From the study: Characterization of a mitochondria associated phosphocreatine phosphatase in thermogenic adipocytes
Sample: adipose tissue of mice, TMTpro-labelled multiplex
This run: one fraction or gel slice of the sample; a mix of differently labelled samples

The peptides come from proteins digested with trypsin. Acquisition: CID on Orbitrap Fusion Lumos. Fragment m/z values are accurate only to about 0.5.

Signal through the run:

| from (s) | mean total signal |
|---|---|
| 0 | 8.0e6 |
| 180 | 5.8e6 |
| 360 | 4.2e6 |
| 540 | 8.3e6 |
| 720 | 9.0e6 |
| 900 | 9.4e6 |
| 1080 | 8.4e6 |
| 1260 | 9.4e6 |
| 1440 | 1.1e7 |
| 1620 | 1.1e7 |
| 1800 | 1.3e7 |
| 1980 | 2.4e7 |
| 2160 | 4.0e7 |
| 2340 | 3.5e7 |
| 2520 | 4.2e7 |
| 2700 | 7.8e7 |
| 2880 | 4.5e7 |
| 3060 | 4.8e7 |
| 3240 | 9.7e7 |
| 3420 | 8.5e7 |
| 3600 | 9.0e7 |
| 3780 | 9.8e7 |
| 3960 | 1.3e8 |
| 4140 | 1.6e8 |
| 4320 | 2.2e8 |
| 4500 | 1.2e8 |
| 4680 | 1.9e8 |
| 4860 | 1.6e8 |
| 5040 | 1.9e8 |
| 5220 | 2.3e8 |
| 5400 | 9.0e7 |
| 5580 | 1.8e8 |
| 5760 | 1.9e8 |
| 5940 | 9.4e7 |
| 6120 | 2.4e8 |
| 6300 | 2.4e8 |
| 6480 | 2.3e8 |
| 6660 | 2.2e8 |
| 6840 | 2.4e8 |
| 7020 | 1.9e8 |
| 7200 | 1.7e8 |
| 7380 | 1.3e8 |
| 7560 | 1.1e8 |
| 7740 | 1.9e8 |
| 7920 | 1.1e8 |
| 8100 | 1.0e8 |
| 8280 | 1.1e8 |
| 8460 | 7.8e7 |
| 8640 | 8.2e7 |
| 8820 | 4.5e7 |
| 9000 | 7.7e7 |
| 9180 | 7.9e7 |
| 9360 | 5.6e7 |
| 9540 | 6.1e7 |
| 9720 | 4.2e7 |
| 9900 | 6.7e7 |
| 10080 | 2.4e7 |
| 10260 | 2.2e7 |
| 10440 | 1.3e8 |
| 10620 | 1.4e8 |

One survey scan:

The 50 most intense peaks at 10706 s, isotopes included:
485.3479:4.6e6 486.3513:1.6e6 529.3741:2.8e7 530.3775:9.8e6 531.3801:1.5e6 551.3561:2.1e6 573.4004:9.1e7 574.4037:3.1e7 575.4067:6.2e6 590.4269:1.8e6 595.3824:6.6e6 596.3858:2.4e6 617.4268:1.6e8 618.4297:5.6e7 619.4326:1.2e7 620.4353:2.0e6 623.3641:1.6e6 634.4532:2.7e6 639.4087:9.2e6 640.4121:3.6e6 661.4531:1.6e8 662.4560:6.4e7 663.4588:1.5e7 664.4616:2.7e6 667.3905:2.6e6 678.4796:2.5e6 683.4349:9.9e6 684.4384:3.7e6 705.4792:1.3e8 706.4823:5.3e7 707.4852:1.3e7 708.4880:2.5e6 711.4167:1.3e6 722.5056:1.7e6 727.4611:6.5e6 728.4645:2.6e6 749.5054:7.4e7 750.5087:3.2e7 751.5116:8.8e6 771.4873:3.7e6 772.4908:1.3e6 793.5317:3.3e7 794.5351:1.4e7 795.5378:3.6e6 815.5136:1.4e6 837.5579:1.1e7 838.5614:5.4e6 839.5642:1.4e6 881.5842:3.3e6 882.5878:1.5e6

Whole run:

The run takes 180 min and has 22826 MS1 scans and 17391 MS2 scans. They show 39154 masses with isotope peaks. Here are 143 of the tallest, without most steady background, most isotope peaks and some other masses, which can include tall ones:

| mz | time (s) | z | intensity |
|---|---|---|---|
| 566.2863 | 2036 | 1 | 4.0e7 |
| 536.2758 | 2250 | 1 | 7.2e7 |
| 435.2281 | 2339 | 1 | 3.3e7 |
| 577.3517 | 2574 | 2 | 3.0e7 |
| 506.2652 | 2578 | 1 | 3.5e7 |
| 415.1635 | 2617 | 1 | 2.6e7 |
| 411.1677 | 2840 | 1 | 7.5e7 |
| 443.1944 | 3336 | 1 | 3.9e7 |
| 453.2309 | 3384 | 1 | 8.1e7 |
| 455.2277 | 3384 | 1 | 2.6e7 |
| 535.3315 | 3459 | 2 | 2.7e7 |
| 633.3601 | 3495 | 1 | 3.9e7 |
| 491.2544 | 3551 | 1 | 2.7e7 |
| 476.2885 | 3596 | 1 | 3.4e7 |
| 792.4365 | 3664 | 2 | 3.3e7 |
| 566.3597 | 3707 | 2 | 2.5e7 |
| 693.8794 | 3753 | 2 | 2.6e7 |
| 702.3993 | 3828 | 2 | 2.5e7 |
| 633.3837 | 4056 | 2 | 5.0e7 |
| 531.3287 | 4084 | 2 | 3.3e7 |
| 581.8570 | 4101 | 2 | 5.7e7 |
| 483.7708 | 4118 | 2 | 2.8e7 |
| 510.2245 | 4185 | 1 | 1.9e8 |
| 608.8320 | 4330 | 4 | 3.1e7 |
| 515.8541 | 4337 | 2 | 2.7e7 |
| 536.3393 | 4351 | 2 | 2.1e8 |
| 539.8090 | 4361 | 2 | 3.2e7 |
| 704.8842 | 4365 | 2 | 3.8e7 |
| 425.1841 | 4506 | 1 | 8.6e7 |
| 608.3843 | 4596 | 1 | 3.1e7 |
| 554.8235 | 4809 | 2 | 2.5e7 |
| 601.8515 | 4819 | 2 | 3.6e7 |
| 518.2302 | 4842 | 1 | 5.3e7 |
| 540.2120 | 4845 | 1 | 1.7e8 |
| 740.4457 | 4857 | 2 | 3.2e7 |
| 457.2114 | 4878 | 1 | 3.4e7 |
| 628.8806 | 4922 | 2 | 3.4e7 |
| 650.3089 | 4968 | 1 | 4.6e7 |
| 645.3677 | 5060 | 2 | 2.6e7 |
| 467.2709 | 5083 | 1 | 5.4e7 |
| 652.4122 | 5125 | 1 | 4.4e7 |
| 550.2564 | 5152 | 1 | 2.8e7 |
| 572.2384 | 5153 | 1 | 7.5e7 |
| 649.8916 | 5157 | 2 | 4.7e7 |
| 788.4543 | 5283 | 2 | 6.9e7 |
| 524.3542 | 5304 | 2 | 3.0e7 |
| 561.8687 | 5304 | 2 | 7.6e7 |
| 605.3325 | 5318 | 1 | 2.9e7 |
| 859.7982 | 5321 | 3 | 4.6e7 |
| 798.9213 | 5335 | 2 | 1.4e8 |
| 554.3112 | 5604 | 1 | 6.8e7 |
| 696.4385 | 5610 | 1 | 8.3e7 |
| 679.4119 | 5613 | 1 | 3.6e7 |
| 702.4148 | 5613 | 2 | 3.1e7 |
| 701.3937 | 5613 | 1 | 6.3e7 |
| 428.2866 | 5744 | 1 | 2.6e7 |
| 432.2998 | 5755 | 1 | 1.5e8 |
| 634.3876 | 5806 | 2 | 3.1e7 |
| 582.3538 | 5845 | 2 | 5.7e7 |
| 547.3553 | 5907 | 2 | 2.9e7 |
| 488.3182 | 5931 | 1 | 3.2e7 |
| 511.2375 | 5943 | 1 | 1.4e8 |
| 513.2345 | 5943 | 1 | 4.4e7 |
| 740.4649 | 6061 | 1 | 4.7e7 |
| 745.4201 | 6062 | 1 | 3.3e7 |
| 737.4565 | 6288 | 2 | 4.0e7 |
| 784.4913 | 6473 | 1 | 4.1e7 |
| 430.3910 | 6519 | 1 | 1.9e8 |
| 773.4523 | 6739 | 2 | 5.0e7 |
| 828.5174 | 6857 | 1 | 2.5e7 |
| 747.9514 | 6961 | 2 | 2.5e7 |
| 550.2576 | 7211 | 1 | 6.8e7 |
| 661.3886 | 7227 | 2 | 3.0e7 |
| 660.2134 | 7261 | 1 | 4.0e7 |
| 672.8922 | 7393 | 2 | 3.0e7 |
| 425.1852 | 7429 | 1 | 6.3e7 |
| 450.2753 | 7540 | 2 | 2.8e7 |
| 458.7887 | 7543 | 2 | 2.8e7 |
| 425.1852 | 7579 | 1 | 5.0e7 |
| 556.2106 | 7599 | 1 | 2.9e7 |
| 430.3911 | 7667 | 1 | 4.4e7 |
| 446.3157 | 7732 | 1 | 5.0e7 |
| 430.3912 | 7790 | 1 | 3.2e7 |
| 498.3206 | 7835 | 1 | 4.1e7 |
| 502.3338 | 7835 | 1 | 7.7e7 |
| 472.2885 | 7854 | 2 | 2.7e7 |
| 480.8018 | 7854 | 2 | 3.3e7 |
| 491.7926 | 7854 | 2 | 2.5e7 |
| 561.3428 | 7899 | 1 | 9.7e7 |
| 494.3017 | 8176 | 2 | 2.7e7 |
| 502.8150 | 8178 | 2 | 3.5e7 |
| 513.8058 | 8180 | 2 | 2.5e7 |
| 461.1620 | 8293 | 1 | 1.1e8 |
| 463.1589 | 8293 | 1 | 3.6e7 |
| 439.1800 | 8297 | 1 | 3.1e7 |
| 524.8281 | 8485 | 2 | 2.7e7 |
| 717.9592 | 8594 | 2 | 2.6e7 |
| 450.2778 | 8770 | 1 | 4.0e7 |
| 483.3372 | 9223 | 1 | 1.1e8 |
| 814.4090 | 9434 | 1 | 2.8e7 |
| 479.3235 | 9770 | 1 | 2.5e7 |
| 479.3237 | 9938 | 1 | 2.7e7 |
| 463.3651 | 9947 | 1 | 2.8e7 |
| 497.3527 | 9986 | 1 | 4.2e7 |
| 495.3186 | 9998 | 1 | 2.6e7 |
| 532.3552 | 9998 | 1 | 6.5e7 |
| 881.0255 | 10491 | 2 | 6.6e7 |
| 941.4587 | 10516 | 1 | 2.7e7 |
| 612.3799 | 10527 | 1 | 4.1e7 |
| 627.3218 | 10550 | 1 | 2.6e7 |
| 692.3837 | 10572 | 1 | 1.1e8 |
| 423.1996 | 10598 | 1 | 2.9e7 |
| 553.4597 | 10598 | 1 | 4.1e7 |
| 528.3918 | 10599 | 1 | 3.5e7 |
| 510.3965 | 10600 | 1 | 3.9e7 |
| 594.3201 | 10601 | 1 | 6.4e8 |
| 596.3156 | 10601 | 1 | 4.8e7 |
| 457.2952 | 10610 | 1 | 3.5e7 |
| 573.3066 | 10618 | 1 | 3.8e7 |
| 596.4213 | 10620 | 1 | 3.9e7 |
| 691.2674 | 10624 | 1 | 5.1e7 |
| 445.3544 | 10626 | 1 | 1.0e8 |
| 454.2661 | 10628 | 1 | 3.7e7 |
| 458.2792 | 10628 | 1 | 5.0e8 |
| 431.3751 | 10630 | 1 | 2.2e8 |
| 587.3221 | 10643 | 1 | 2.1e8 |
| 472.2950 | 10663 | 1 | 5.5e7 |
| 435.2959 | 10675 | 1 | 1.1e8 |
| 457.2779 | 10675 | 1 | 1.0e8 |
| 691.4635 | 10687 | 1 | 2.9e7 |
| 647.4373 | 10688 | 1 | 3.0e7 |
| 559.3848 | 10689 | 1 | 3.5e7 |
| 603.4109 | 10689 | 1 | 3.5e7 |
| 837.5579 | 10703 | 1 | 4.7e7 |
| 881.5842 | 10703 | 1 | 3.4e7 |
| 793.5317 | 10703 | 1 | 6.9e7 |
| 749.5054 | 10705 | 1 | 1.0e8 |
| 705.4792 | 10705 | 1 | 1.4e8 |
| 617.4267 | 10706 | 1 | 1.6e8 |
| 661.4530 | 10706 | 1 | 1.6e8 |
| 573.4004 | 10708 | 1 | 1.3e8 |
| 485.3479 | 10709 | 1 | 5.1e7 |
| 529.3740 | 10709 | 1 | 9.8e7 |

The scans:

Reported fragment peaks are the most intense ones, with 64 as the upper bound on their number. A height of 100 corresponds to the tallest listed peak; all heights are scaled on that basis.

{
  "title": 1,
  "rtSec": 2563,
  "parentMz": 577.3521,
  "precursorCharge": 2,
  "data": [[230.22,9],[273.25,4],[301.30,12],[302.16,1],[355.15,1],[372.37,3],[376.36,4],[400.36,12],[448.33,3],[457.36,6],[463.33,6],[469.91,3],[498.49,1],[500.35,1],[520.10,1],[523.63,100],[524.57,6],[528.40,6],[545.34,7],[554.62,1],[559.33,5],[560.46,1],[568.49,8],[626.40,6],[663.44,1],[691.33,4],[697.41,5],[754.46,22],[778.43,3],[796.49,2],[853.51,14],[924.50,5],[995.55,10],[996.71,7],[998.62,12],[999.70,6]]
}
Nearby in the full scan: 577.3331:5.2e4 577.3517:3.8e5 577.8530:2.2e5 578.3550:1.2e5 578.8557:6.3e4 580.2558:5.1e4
Peaks accounted for: 376.36 y1 +K[TMT6plex]; 463.33 y2 +S; 626.40 y3 +Y; 697.41 y4 +A; 754.46 y5 +G; 853.51 y6 +V; 301.30 b1 +[TMT6plex]-A; 400.36 b2 +V; 457.36 b3 +G; 528.40 b4 +A; 691.33 b5 +Y; 778.43 b6 +S; 273.25 a1; 372.37 a2; 568.49 parent-H2O 2+
Peptide: [TMT6plex]-AVGAYSK[TMT6plex]
P(correct): 99%
Other candidates: none

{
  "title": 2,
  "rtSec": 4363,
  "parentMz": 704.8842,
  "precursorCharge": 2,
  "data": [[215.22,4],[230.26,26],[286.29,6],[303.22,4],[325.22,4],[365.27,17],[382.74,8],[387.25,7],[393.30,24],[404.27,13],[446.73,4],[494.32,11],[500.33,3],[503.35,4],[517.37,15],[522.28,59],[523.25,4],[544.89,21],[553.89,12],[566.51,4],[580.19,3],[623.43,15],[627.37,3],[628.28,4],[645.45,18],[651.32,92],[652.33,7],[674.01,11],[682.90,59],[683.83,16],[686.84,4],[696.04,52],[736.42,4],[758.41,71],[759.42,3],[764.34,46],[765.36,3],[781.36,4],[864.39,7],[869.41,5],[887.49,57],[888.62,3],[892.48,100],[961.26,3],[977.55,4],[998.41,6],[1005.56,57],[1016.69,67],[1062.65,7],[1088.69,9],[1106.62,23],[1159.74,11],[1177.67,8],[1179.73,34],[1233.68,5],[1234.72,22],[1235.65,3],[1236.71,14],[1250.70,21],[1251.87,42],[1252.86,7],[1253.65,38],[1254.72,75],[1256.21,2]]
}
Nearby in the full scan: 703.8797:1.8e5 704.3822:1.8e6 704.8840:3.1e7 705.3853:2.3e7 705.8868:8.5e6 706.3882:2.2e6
Peaks accounted for: 303.22 y3 +AGR; 404.27 y4 +T; 517.37 y5 +I; 645.45 y6 +Q; 758.41 y7 +L; 887.49 y8 +E; 1016.69 y9 +E; 393.30 b1 +[TMT6plex]-Y; 522.28 b2 +E; 651.32 b3 +E; 764.34 b4 +L; 892.48 b5 +Q; 1005.56 b6 +I; 1106.62 b7 +T; 1177.67 b8 +A; 1234.72 b9 +G; 215.22 y2-NH3; 387.25 y4-NH3; 500.33 y5-NH3; 627.37 y6-H2O; 628.28 y6-NH3; 869.41 y8-H2O; 1088.69 b7-H2O; 1159.74 b8-H2O; 365.27 a1; 494.32 a2; 623.43 a3; 736.42 a4; 864.39 a5; 977.55 a6; 696.04 parent-H2O 2+; 523.25 b2 13C; 652.33 b3 13C; 759.42 y7 13C; 765.36 b4 13C; 888.62 y8 13C; 1235.65 b9 13C
Peptide: [TMT6plex]-YEELQITAGR
P(correct): 99%
Other candidates: none

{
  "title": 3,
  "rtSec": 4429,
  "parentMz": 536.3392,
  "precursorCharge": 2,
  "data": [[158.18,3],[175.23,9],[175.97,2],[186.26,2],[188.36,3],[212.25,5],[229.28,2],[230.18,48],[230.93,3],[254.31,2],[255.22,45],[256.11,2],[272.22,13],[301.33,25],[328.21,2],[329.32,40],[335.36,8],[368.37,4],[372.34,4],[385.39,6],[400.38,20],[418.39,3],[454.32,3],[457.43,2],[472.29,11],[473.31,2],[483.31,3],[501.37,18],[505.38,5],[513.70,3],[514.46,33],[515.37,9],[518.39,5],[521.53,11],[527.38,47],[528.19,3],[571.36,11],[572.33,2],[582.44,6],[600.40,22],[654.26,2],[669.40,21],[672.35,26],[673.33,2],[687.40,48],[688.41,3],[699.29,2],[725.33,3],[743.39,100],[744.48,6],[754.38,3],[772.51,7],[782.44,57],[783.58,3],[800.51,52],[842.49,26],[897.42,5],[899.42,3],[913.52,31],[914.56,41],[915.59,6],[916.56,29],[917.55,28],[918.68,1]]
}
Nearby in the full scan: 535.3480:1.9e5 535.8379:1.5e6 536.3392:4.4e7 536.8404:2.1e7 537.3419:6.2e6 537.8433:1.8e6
Peaks accounted for: 175.23 y1 +R; 272.22 y2 +P; 385.39 y3 +L; 472.29 y4 +S; 571.36 y5 +V; 672.35 y6 +T; 743.39 y7 +A; 329.32 b1 +[TMT6plex]-V; 400.38 b2 +A; 501.37 b3 +T; 600.40 b4 +V; 687.40 b5 +S; 800.51 b6 +L; 897.42 b7 +P; 158.18 y1-NH3; 454.32 y4-H2O; 483.31 b3-H2O; 582.44 b4-H2O; 669.40 b5-H2O; 782.44 b6-H2O; 301.33 a1; 772.51 a6; 527.38 parent-H2O 2+; 572.33 y5 13C; 673.33 y6 13C; 688.41 b5 13C; 744.48 y7 13C; 783.58 b6-H2O 13C
Peptide: [TMT6plex]-VATVSLPR
P(correct): 99%
Other candidates: none

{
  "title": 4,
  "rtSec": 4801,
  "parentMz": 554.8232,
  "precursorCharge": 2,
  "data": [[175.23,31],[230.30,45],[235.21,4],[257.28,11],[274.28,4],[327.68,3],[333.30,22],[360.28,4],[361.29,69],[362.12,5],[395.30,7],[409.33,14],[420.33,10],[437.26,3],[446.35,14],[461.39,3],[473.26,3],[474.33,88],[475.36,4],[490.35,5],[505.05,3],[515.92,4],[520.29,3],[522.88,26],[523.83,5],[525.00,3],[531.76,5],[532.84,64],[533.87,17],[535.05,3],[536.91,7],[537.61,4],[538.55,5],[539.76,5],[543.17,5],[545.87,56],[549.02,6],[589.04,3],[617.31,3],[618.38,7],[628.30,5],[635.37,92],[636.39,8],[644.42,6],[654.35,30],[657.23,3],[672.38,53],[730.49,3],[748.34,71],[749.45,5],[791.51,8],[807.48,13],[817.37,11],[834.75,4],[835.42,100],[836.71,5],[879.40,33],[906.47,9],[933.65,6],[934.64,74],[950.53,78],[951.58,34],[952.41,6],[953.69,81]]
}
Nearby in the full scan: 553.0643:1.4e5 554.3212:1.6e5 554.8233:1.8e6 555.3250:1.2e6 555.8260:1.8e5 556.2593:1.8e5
Peaks accounted for: 175.23 y1 +R; 274.28 y2 +V; 437.26 y3 +Y; 635.37 y5 +PT; 748.34 y6 +L; 361.29 b1 +[TMT6plex]-M; 474.33 b2 +L; 672.38 b4 +PT; 835.42 b5 +Y; 934.64 b6 +V; 257.28 y2-NH3; 420.33 y3-NH3; 520.29 y4-H2O; 617.31 y5-H2O; 618.38 y5-NH3; 730.49 y6-H2O; 654.35 b4-H2O; 817.37 b5-H2O; 333.30 a1; 446.35 a2; 644.42 a4; 807.48 a5; 906.47 a6; 545.87 parent-H2O 2+; 362.12 b1 13C; 475.36 b2 13C; 636.39 y5 13C; 749.45 y6 13C
Peptide: [TMT6plex]-MLPTYVR
P(correct): 99%
Other candidates: none

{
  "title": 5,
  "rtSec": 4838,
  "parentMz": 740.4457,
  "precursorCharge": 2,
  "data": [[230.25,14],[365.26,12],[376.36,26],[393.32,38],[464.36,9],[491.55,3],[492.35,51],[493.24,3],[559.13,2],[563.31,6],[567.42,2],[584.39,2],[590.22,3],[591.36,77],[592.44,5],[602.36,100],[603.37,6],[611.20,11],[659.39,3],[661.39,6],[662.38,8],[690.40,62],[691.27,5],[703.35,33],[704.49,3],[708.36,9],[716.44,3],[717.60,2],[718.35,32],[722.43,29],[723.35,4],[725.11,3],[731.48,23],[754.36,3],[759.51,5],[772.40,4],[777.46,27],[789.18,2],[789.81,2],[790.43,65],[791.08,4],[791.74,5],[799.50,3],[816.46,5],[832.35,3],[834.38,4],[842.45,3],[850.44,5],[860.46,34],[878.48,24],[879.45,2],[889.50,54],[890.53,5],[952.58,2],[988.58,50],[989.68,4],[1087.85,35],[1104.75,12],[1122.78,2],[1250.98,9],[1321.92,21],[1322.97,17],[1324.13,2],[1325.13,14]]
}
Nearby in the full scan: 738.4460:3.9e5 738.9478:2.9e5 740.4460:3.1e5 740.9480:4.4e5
Peaks accounted for: 376.36 y1 +K[TMT6plex]; 602.36 y3 +PE; 703.35 y4 +T; 790.43 y5 +S; 889.50 y6 +V; 988.58 y7 +V; 1087.85 y8 +V; 393.32 b1 +[TMT6plex]-Y; 492.35 b2 +V; 591.36 b3 +V; 690.40 b4 +V; 777.46 b5 +S; 878.48 b6 +T; 1104.75 b8 +PE; 584.39 y3-H2O; 772.40 y5-H2O; 759.51 b5-H2O; 860.46 b6-H2O; 365.26 a1; 464.36 a2; 563.31 a3; 662.38 a4; 850.44 a6; 731.48 parent-H2O 2+; 493.24 b2 13C; 592.44 b3 13C; 603.37 y3 13C; 691.27 b4 13C; 704.49 y4 13C; 879.45 b6 13C; 890.53 y6 13C; 989.68 y7 13C
Peptide: [TMT6plex]-YVVVSTPEK[TMT6plex]
P(correct): 99%
Other candidates: none

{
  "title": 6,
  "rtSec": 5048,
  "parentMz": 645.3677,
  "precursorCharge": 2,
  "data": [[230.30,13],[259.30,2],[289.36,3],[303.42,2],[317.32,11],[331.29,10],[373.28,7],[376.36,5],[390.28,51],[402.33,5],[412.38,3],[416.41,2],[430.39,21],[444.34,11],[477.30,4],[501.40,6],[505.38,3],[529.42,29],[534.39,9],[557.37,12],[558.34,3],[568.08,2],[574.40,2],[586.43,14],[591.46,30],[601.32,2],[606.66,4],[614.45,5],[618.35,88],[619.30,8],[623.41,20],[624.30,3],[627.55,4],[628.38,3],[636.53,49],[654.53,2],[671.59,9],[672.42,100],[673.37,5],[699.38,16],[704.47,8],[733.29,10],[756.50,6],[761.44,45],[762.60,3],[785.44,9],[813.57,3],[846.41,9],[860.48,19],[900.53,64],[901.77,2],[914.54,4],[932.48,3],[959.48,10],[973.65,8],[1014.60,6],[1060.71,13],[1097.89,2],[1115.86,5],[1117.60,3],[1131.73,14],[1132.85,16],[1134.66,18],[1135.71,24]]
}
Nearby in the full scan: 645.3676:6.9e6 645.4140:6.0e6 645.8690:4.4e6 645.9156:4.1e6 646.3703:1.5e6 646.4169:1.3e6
Peaks accounted for: 390.28 y3 +NTR; 505.38 y4 +D; 618.35 y5 +I; 733.29 y6 +D; 846.41 y7 +L; 959.48 y8 +L; 331.29 b1 +[TMT6plex]-T; 444.34 b2 +L; 557.37 b3 +L; 672.42 b4 +D; 785.44 b5 +I; 900.53 b6 +D; 1014.60 b7 +N; 373.28 y3-NH3; 601.32 y5-NH3; 654.53 b4-H2O; 416.41 a2; 529.42 a3; 636.53 parent-H2O 2+; 558.34 b3 13C; 619.30 y5 13C; 673.37 b4 13C
Peptide: [TMT6plex]-TLLDIDNTR
P(correct): 99%
Other candidates: none

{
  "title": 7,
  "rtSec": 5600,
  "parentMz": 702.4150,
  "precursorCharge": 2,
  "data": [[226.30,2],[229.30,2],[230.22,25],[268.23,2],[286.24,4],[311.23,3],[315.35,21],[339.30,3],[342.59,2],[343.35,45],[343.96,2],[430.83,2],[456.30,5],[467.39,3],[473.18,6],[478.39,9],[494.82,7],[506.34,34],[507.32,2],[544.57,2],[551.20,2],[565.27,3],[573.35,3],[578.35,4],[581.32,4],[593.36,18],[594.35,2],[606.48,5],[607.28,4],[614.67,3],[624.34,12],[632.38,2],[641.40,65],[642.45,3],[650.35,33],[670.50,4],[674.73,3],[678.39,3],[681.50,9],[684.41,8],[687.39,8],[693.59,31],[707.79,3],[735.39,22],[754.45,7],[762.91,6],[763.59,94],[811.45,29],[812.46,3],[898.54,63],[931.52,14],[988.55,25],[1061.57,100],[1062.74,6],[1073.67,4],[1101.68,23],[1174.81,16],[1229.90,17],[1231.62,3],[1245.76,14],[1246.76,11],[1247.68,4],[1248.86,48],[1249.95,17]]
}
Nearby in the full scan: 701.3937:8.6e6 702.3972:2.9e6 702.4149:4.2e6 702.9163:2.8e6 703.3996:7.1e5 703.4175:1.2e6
Peaks accounted for: 473.18 y4; 641.40 y6 +PA; 754.45 y7 +L; 811.45 y8 +G; 898.54 y9 +S; 1061.57 y10 +Y; 343.35 b1 +[TMT6plex]-L; 506.34 b2 +Y; 593.36 b3 +S; 650.35 b4 +G; 763.59 b5 +L; 931.52 b7 +PA; 988.55 b8 +G; 1101.68 b9 +I; 1229.90 b10 +Q; 286.24 y2-NH3; 456.30 y4-NH3; 624.34 y6-NH3; 632.38 b4-H2O; 315.35 a1; 478.39 a2; 735.39 a5; 1073.67 a9; 693.59 parent-H2O 2+; 507.32 b2 13C; 594.35 b3 13C; 642.45 y6 13C; 812.46 y8 13C; 1062.74 y10 13C
Peptide: [TMT6plex]-LYSGLPAGIQR
P(correct): 99%
Other candidates: none

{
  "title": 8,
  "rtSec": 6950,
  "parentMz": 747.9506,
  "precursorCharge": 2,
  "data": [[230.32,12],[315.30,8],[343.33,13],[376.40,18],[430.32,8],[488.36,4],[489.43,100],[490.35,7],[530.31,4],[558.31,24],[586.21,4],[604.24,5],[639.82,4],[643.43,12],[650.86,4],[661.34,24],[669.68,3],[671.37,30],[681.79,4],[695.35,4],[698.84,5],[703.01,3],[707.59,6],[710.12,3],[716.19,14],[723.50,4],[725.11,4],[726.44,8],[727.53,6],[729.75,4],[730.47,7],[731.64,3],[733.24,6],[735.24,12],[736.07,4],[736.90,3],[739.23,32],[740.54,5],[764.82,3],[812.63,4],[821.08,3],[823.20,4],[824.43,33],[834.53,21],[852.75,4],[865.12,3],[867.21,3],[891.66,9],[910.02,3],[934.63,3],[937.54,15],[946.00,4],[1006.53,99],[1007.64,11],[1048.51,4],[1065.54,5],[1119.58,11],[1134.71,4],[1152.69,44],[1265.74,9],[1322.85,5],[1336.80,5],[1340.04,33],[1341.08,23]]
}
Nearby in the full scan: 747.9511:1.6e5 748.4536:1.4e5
Peaks accounted for: 376.40 y1 +K[TMT6plex]; 489.43 y2 +L; 661.34 y4 +GD; 824.43 y5 +Y; 937.54 y6 +L; 1065.54 y7 +Q; 1152.69 y8 +S; 343.33 b1 +[TMT6plex]-I; 430.32 b2 +S; 558.31 b3 +Q; 671.37 b4 +L; 834.53 b5 +Y; 891.66 b6 +G; 1006.53 b7 +D; 1119.58 b8 +L; 1048.51 y7-NH3; 1134.71 y8-H2O; 315.30 a1; 530.31 a3; 643.43 y4-H2O or a4; 739.23 parent-H2O 2+; 490.35 y2 13C; 1007.64 b7 13C
Peptide: [TMT6plex]-ISQLYGDLK[TMT6plex]
P(correct): 99%
Other candidates: none

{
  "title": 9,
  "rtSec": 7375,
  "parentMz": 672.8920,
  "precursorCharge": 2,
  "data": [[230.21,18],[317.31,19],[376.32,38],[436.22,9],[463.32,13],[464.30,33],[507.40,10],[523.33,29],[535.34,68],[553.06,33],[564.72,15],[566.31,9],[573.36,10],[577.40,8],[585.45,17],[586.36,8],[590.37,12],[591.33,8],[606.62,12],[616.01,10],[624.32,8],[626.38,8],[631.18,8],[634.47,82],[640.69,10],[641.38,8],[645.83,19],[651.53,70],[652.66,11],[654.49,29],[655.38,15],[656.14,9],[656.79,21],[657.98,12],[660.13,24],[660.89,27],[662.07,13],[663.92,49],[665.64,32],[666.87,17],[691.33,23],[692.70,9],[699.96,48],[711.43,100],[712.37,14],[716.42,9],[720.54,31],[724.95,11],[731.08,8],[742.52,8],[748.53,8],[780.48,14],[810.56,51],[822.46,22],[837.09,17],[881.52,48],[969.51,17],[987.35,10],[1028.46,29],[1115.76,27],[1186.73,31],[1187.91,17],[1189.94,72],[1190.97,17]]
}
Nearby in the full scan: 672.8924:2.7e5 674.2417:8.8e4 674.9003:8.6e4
Peaks accounted for: 376.32 y1 +K[TMT6plex]; 523.33 y2 +F; 654.49 y3 +M; 711.43 y4 +G; 810.56 y5 +V; 881.52 y6 +A; 1028.46 y7 +F; 317.31 b1 +[TMT6plex]-S; 464.30 b2 +F; 535.34 b3 +A; 634.47 b4 +V; 691.33 b5 +G; 822.46 b6 +M; 969.51 b7 +F; 436.22 a2; 507.40 a3; 663.92 parent-H2O 2+; 655.38 y3 13C; 712.37 y4 13C
Peptide: [TMT6plex]-SFAVGMFK[TMT6plex]
P(correct): 99%
Other candidates: none

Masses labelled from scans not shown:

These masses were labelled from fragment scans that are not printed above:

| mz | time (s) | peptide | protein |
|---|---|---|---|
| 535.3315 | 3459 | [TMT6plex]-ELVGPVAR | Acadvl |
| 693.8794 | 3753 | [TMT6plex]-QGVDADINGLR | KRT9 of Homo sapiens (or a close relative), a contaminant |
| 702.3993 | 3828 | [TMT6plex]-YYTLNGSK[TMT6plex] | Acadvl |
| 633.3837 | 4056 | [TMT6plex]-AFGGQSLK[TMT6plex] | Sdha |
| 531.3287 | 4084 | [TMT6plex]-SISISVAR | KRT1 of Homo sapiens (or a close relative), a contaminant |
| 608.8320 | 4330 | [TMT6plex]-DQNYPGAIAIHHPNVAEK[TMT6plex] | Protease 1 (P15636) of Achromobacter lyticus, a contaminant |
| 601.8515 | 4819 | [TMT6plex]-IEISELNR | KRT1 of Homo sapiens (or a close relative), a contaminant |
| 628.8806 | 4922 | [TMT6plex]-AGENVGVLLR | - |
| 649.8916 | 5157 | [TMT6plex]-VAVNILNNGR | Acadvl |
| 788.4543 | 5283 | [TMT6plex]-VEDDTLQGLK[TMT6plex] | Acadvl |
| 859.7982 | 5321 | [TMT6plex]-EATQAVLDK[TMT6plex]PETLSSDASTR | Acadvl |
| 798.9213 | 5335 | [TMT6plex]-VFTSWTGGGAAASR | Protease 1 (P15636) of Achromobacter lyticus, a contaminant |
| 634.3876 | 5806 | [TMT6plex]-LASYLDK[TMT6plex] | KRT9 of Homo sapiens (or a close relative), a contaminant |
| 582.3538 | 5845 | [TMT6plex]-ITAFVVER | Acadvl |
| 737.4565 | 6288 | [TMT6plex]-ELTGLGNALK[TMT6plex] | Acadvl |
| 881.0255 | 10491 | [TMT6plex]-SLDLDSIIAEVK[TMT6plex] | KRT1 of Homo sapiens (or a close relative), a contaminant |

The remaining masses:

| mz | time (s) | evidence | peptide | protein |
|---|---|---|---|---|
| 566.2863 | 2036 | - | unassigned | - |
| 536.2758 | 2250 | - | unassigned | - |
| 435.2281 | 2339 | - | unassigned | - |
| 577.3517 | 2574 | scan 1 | [TMT6plex]-AVGAYSK[TMT6plex] | Protease 1 (P15636) of Achromobacter lyticus, a contaminant |
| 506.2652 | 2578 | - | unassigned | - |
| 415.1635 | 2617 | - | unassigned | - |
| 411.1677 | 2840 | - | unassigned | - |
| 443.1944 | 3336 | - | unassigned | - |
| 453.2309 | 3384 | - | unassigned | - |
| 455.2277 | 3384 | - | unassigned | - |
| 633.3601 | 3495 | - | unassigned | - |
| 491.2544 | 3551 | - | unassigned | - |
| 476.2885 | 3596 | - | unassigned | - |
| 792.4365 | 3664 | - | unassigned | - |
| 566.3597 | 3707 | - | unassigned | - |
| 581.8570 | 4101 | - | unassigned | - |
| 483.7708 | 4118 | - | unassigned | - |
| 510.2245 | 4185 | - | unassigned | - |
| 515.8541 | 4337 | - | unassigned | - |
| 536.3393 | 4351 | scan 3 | [TMT6plex]-VATVSLPR | Trypsin (P00761) of Sus scrofa, a contaminant |
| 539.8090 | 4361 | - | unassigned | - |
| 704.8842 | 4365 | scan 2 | [TMT6plex]-YEELQITAGR | KRT1 of Homo sapiens (or a close relative), a contaminant |
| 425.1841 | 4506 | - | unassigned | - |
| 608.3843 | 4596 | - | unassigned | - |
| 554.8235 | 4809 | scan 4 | [TMT6plex]-MLPTYVR | Gck (or a close relative) |
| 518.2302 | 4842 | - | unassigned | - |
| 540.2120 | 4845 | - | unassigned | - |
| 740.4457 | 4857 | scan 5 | [TMT6plex]-YVVVSTPEK[TMT6plex] | Bsg |
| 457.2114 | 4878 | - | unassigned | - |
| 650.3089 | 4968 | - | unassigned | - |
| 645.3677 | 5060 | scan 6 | [TMT6plex]-TLLDIDNTR | KRT9 of Homo sapiens (or a close relative), a contaminant |
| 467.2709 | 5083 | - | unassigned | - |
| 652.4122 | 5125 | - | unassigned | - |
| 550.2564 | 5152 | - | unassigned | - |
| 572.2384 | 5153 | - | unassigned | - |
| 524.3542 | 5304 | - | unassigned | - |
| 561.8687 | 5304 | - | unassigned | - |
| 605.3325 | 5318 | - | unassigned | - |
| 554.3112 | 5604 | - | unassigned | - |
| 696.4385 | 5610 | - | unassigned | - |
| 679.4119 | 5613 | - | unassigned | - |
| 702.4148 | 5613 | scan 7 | [TMT6plex]-LYSGLPAGIQR | Ucp1 |
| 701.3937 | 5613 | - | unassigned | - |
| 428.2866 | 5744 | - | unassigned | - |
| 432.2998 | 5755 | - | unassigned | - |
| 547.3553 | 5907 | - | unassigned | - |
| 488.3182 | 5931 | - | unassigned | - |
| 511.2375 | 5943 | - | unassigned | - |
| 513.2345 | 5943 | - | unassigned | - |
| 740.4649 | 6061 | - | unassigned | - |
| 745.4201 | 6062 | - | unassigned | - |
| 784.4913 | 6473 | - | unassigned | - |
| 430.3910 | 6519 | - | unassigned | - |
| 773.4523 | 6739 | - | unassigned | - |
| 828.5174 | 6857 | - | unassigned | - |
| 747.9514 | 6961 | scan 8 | [TMT6plex]-ISQLYGDLK[TMT6plex] | Sdha |
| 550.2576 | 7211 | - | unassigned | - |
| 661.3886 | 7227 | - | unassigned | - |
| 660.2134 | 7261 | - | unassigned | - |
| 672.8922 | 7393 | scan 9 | [TMT6plex]-SFAVGMFK[TMT6plex] | Acadvl |
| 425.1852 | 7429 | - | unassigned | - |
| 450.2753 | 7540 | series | probably a PEG-type polymer or detergent, one of a series 44.026 Da apart in neutral mass | - |
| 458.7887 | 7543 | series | probably a PEG-type polymer or detergent, one of a series 44.026 Da apart in neutral mass | - |
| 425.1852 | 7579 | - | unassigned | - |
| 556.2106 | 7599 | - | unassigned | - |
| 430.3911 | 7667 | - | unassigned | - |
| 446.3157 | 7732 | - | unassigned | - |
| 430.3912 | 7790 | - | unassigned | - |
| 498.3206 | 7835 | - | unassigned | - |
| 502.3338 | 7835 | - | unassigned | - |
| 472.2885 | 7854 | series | probably a PEG-type polymer or detergent, one of a series 44.026 Da apart in neutral mass | - |
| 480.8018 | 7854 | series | probably a PEG-type polymer or detergent, one of a series 44.026 Da apart in neutral mass | - |
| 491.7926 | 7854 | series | probably a PEG-type polymer or detergent, one of a series 44.026 Da apart in neutral mass | - |
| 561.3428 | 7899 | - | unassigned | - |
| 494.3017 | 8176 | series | probably a PEG-type polymer or detergent, one of a series 44.026 Da apart in neutral mass | - |
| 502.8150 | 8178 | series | probably a PEG-type polymer or detergent, one of a series 44.026 Da apart in neutral mass | - |
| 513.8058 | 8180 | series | probably a PEG-type polymer or detergent, one of a series 44.026 Da apart in neutral mass | - |
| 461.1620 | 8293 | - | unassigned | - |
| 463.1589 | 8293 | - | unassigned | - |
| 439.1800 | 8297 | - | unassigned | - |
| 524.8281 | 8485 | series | probably a PEG-type polymer or detergent, one of a series 44.026 Da apart in neutral mass | - |
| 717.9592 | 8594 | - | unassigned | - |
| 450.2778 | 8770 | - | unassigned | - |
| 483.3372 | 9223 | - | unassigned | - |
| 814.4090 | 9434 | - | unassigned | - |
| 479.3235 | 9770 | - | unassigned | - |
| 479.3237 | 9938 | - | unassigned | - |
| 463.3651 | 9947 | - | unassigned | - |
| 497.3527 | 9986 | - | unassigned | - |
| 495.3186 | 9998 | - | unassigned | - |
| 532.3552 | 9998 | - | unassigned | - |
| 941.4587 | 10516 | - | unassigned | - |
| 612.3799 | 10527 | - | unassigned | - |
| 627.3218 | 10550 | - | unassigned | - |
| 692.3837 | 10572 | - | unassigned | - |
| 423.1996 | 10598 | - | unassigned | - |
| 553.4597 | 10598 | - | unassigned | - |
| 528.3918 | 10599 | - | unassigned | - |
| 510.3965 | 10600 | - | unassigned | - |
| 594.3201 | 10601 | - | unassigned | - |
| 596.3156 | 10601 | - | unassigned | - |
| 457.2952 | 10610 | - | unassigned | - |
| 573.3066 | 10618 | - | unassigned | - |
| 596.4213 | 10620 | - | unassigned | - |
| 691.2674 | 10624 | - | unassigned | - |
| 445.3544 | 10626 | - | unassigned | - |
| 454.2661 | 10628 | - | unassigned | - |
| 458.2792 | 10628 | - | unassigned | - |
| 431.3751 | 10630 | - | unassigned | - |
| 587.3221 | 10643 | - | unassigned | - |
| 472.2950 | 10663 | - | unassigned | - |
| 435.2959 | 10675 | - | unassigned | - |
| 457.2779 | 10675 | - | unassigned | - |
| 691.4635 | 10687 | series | probably a PEG-type polymer or detergent, one of a series 44.026 Da apart in neutral mass | - |
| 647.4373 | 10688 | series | probably a PEG-type polymer or detergent, one of a series 44.026 Da apart in neutral mass | - |
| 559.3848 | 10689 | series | probably a PEG-type polymer or detergent, one of a series 44.026 Da apart in neutral mass | - |
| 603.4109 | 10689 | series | probably a PEG-type polymer or detergent, one of a series 44.026 Da apart in neutral mass | - |
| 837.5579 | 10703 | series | probably a PEG-type polymer or detergent, one of a series 44.026 Da apart in neutral mass | - |
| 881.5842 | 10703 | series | probably a PEG-type polymer or detergent, one of a series 44.026 Da apart in neutral mass | - |
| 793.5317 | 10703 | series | probably a PEG-type polymer or detergent, one of a series 44.026 Da apart in neutral mass | - |
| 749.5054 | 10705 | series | probably a PEG-type polymer or detergent, one of a series 44.026 Da apart in neutral mass | - |
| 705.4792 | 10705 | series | probably a PEG-type polymer or detergent, one of a series 44.026 Da apart in neutral mass | - |
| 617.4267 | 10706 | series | probably a PEG-type polymer or detergent, one of a series 44.026 Da apart in neutral mass | - |
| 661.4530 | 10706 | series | probably a PEG-type polymer or detergent, one of a series 44.026 Da apart in neutral mass | - |
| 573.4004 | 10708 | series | probably a PEG-type polymer or detergent, one of a series 44.026 Da apart in neutral mass | - |
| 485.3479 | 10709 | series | probably a PEG-type polymer or detergent, one of a series 44.026 Da apart in neutral mass | - |
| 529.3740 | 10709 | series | probably a PEG-type polymer or detergent, one of a series 44.026 Da apart in neutral mass | - |

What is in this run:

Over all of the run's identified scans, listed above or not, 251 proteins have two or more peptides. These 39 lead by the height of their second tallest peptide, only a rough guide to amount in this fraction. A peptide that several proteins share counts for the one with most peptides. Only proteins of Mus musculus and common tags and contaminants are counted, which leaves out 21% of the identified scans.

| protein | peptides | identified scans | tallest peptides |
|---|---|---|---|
| Very long-chain specific acyl-CoA dehydrogenase, mitochondrial (Acadvl, P50544) | 61 | 164 | 6.9e7 5.7e7 4.7e7 |
| Keratin, type II cytoskeletal 1 (KRT1, P04264, Homo sapiens), a common contaminant | 38 | 76 | 6.6e7 3.8e7 3.6e7 |
| Protease 1 (P15636, Achromobacter lyticus), a common contaminant | 16 | 41 | 1.4e8 3.1e7 3.0e7 |
| Keratin, type I cytoskeletal 9 (KRT9, P35527, Homo sapiens), a common contaminant | 30 | 53 | 3.1e7 2.6e7 2.6e7 |
| Succinate dehydrogenase [ubiquinone] flavoprotein subunit, mitochondrial (Sdha, Q8K2B3) | 26 | 49 | 5.0e7 2.5e7 9.0e6 |
| Trifunctional enzyme subunit alpha, mitochondrial (Hadha, Q8BMS1) | 29 | 66 | 2.9e7 2.3e7 1.4e7 |
| Mitochondrial brown fat uncoupling protein 1 (Ucp1, P12242) | 16 | 30 | 3.1e7 2.2e7 1.6e7 |
| Amine oxidase [copper-containing] 3 (Aoc3, O70423) | 22 | 50 | 2.1e7 2.1e7 1.7e7 |
| Trypsin (P00761, Sus scrofa), a common contaminant | 10 | 25 | 2.1e8 2.0e7 1.1e7 |
| Basigin (Bsg, P18572) | 9 | 18 | 3.2e7 1.9e7 9.5e6 |
| Hexokinase-4 (Gck, P52792) | 29 | 63 | 2.5e7 1.7e7 1.1e7 |
| Keratin, type I cytoskeletal 10 (KRT10, P13645, Homo sapiens), a common contaminant | 31 | 52 | 1.8e7 1.7e7 1.5e7 |
| Trifunctional enzyme subunit beta, mitochondrial (Hadhb, Q99JY0) | 17 | 33 | 1.7e7 1.5e7 8.6e6 |
| Stress-70 protein, mitochondrial (Hspa9, P38647) | 33 | 60 | 1.6e7 1.4e7 8.3e6 |
| ADP/ATP translocase 2 (Slc25a5, P51881) | 10 | 11 | 1.6e7 1.3e7 7.4e6 |
| Lysosome membrane protein 2 (Scarb2, O35114) | 14 | 25 | 5.6e7 1.2e7 1.2e7 |
| Lysosome-associated membrane glycoprotein 1 (Lamp1, P11438) | 4 | 15 | 1.8e7 8.4e6 2.8e5 |
| Dihydrolipoyl dehydrogenase, mitochondrial (Dld, O08749) | 14 | 18 | 6.9e6 6.0e6 3.2e6 |
| Complement factor H (Cfh, P06909) | 16 | 23 | 7.6e6 5.7e6 4.1e6 |
| Estrogen-related receptor gamma (Esrrg, P62509) | 7 | 13 | 6.1e6 5.4e6 1.4e6 |
| Keratin, type II cytoskeletal 2 epidermal (KRT2, P35908, Homo sapiens), a common contaminant | 24 | 38 | 6.5e6 4.8e6 4.6e6 |
| Lysosome-associated membrane glycoprotein 2 (Lamp2, P17047) | 5 | 6 | 8.1e6 4.4e6 3.4e6 |
| ATP synthase F(1) complex catalytic subunit beta, mitochondrial (Atp5f1b, P56480) | 18 | 37 | 1.0e7 4.3e6 3.2e6 |
| Cytochrome b-c1 complex subunit Rieske, mitochondrial (Uqcrfs1, Q9CR68) | 7 | 8 | 6.6e6 4.3e6 1.0e6 |
| Pyruvate carboxylase, mitochondrial (Pc, Q05920) | 31 | 45 | 7.4e6 4.2e6 4.1e6 |
| Mitochondrial inner membrane m-AAA protease component AFG3L2 (Afg3l2, Q8JZQ2) | 24 | 36 | 4.0e6 4.0e6 3.7e6 |
| Carnitine O-palmitoyltransferase 1, muscle isoform (Cpt1b, Q924X2) | 13 | 14 | 4.9e6 4.0e6 2.6e6 |
| Glutamate dehydrogenase 1, mitochondrial (Glud1, P26443) | 18 | 26 | 4.2e6 3.6e6 3.4e6 |
| Keratin, type I cytoskeletal 16 (KRT16, P08779, Homo sapiens), a common contaminant | 16 | 19 | 4.2e6 3.5e6 1.7e6 |
| ADP/ATP translocase 1 (Slc25a4, P48962) | 5 | 6 | 6.9e6 3.5e6 2.8e6 |
| Keratin, type II cytoskeletal 5 (KRT5, P13647, Homo sapiens), a common contaminant | 8 | 9 | 3.9e6 3.1e6 2.9e6 |
| Platelet glycoprotein 4 (Cd36, Q08857) | 6 | 9 | 1.6e7 3.1e6 1.4e5 |
| Keratin, type II cytoskeletal 6B (KRT6B, P04259, Homo sapiens), a common contaminant | 12 | 15 | 4.6e6 2.9e6 9.2e5 |
| NADH dehydrogenase [ubiquinone] 1 alpha subcomplex assembly factor 4 (Ndufaf4, Q9D1H6) | 9 | 12 | 3.7e6 2.7e6 1.6e6 |
| Alkaline phosphatase, tissue-nonspecific isozyme (Alpl, P09242) | 16 | 20 | 5.7e6 2.3e6 1.1e6 |
| Mitochondrial proton/calcium exchanger protein (Letm1, Q9Z2I0) | 20 | 31 | 6.2e6 2.2e6 1.8e6 |
| Cytochrome b-c1 complex subunit 2, mitochondrial (Uqcrc2, Q9DB77) | 13 | 16 | 2.7e6 2.2e6 1.1e6 |
| Creatine kinase U-type, mitochondrial (Ckmt1, P30275) | 6 | 6 | 6.5e6 2.2e6 1.3e6 |
| Sodium/potassium-transporting ATPase subunit alpha-2 (Atp1a2, Q6PIE5) | 21 | 29 | 4.0e6 2.1e6 1.4e6 |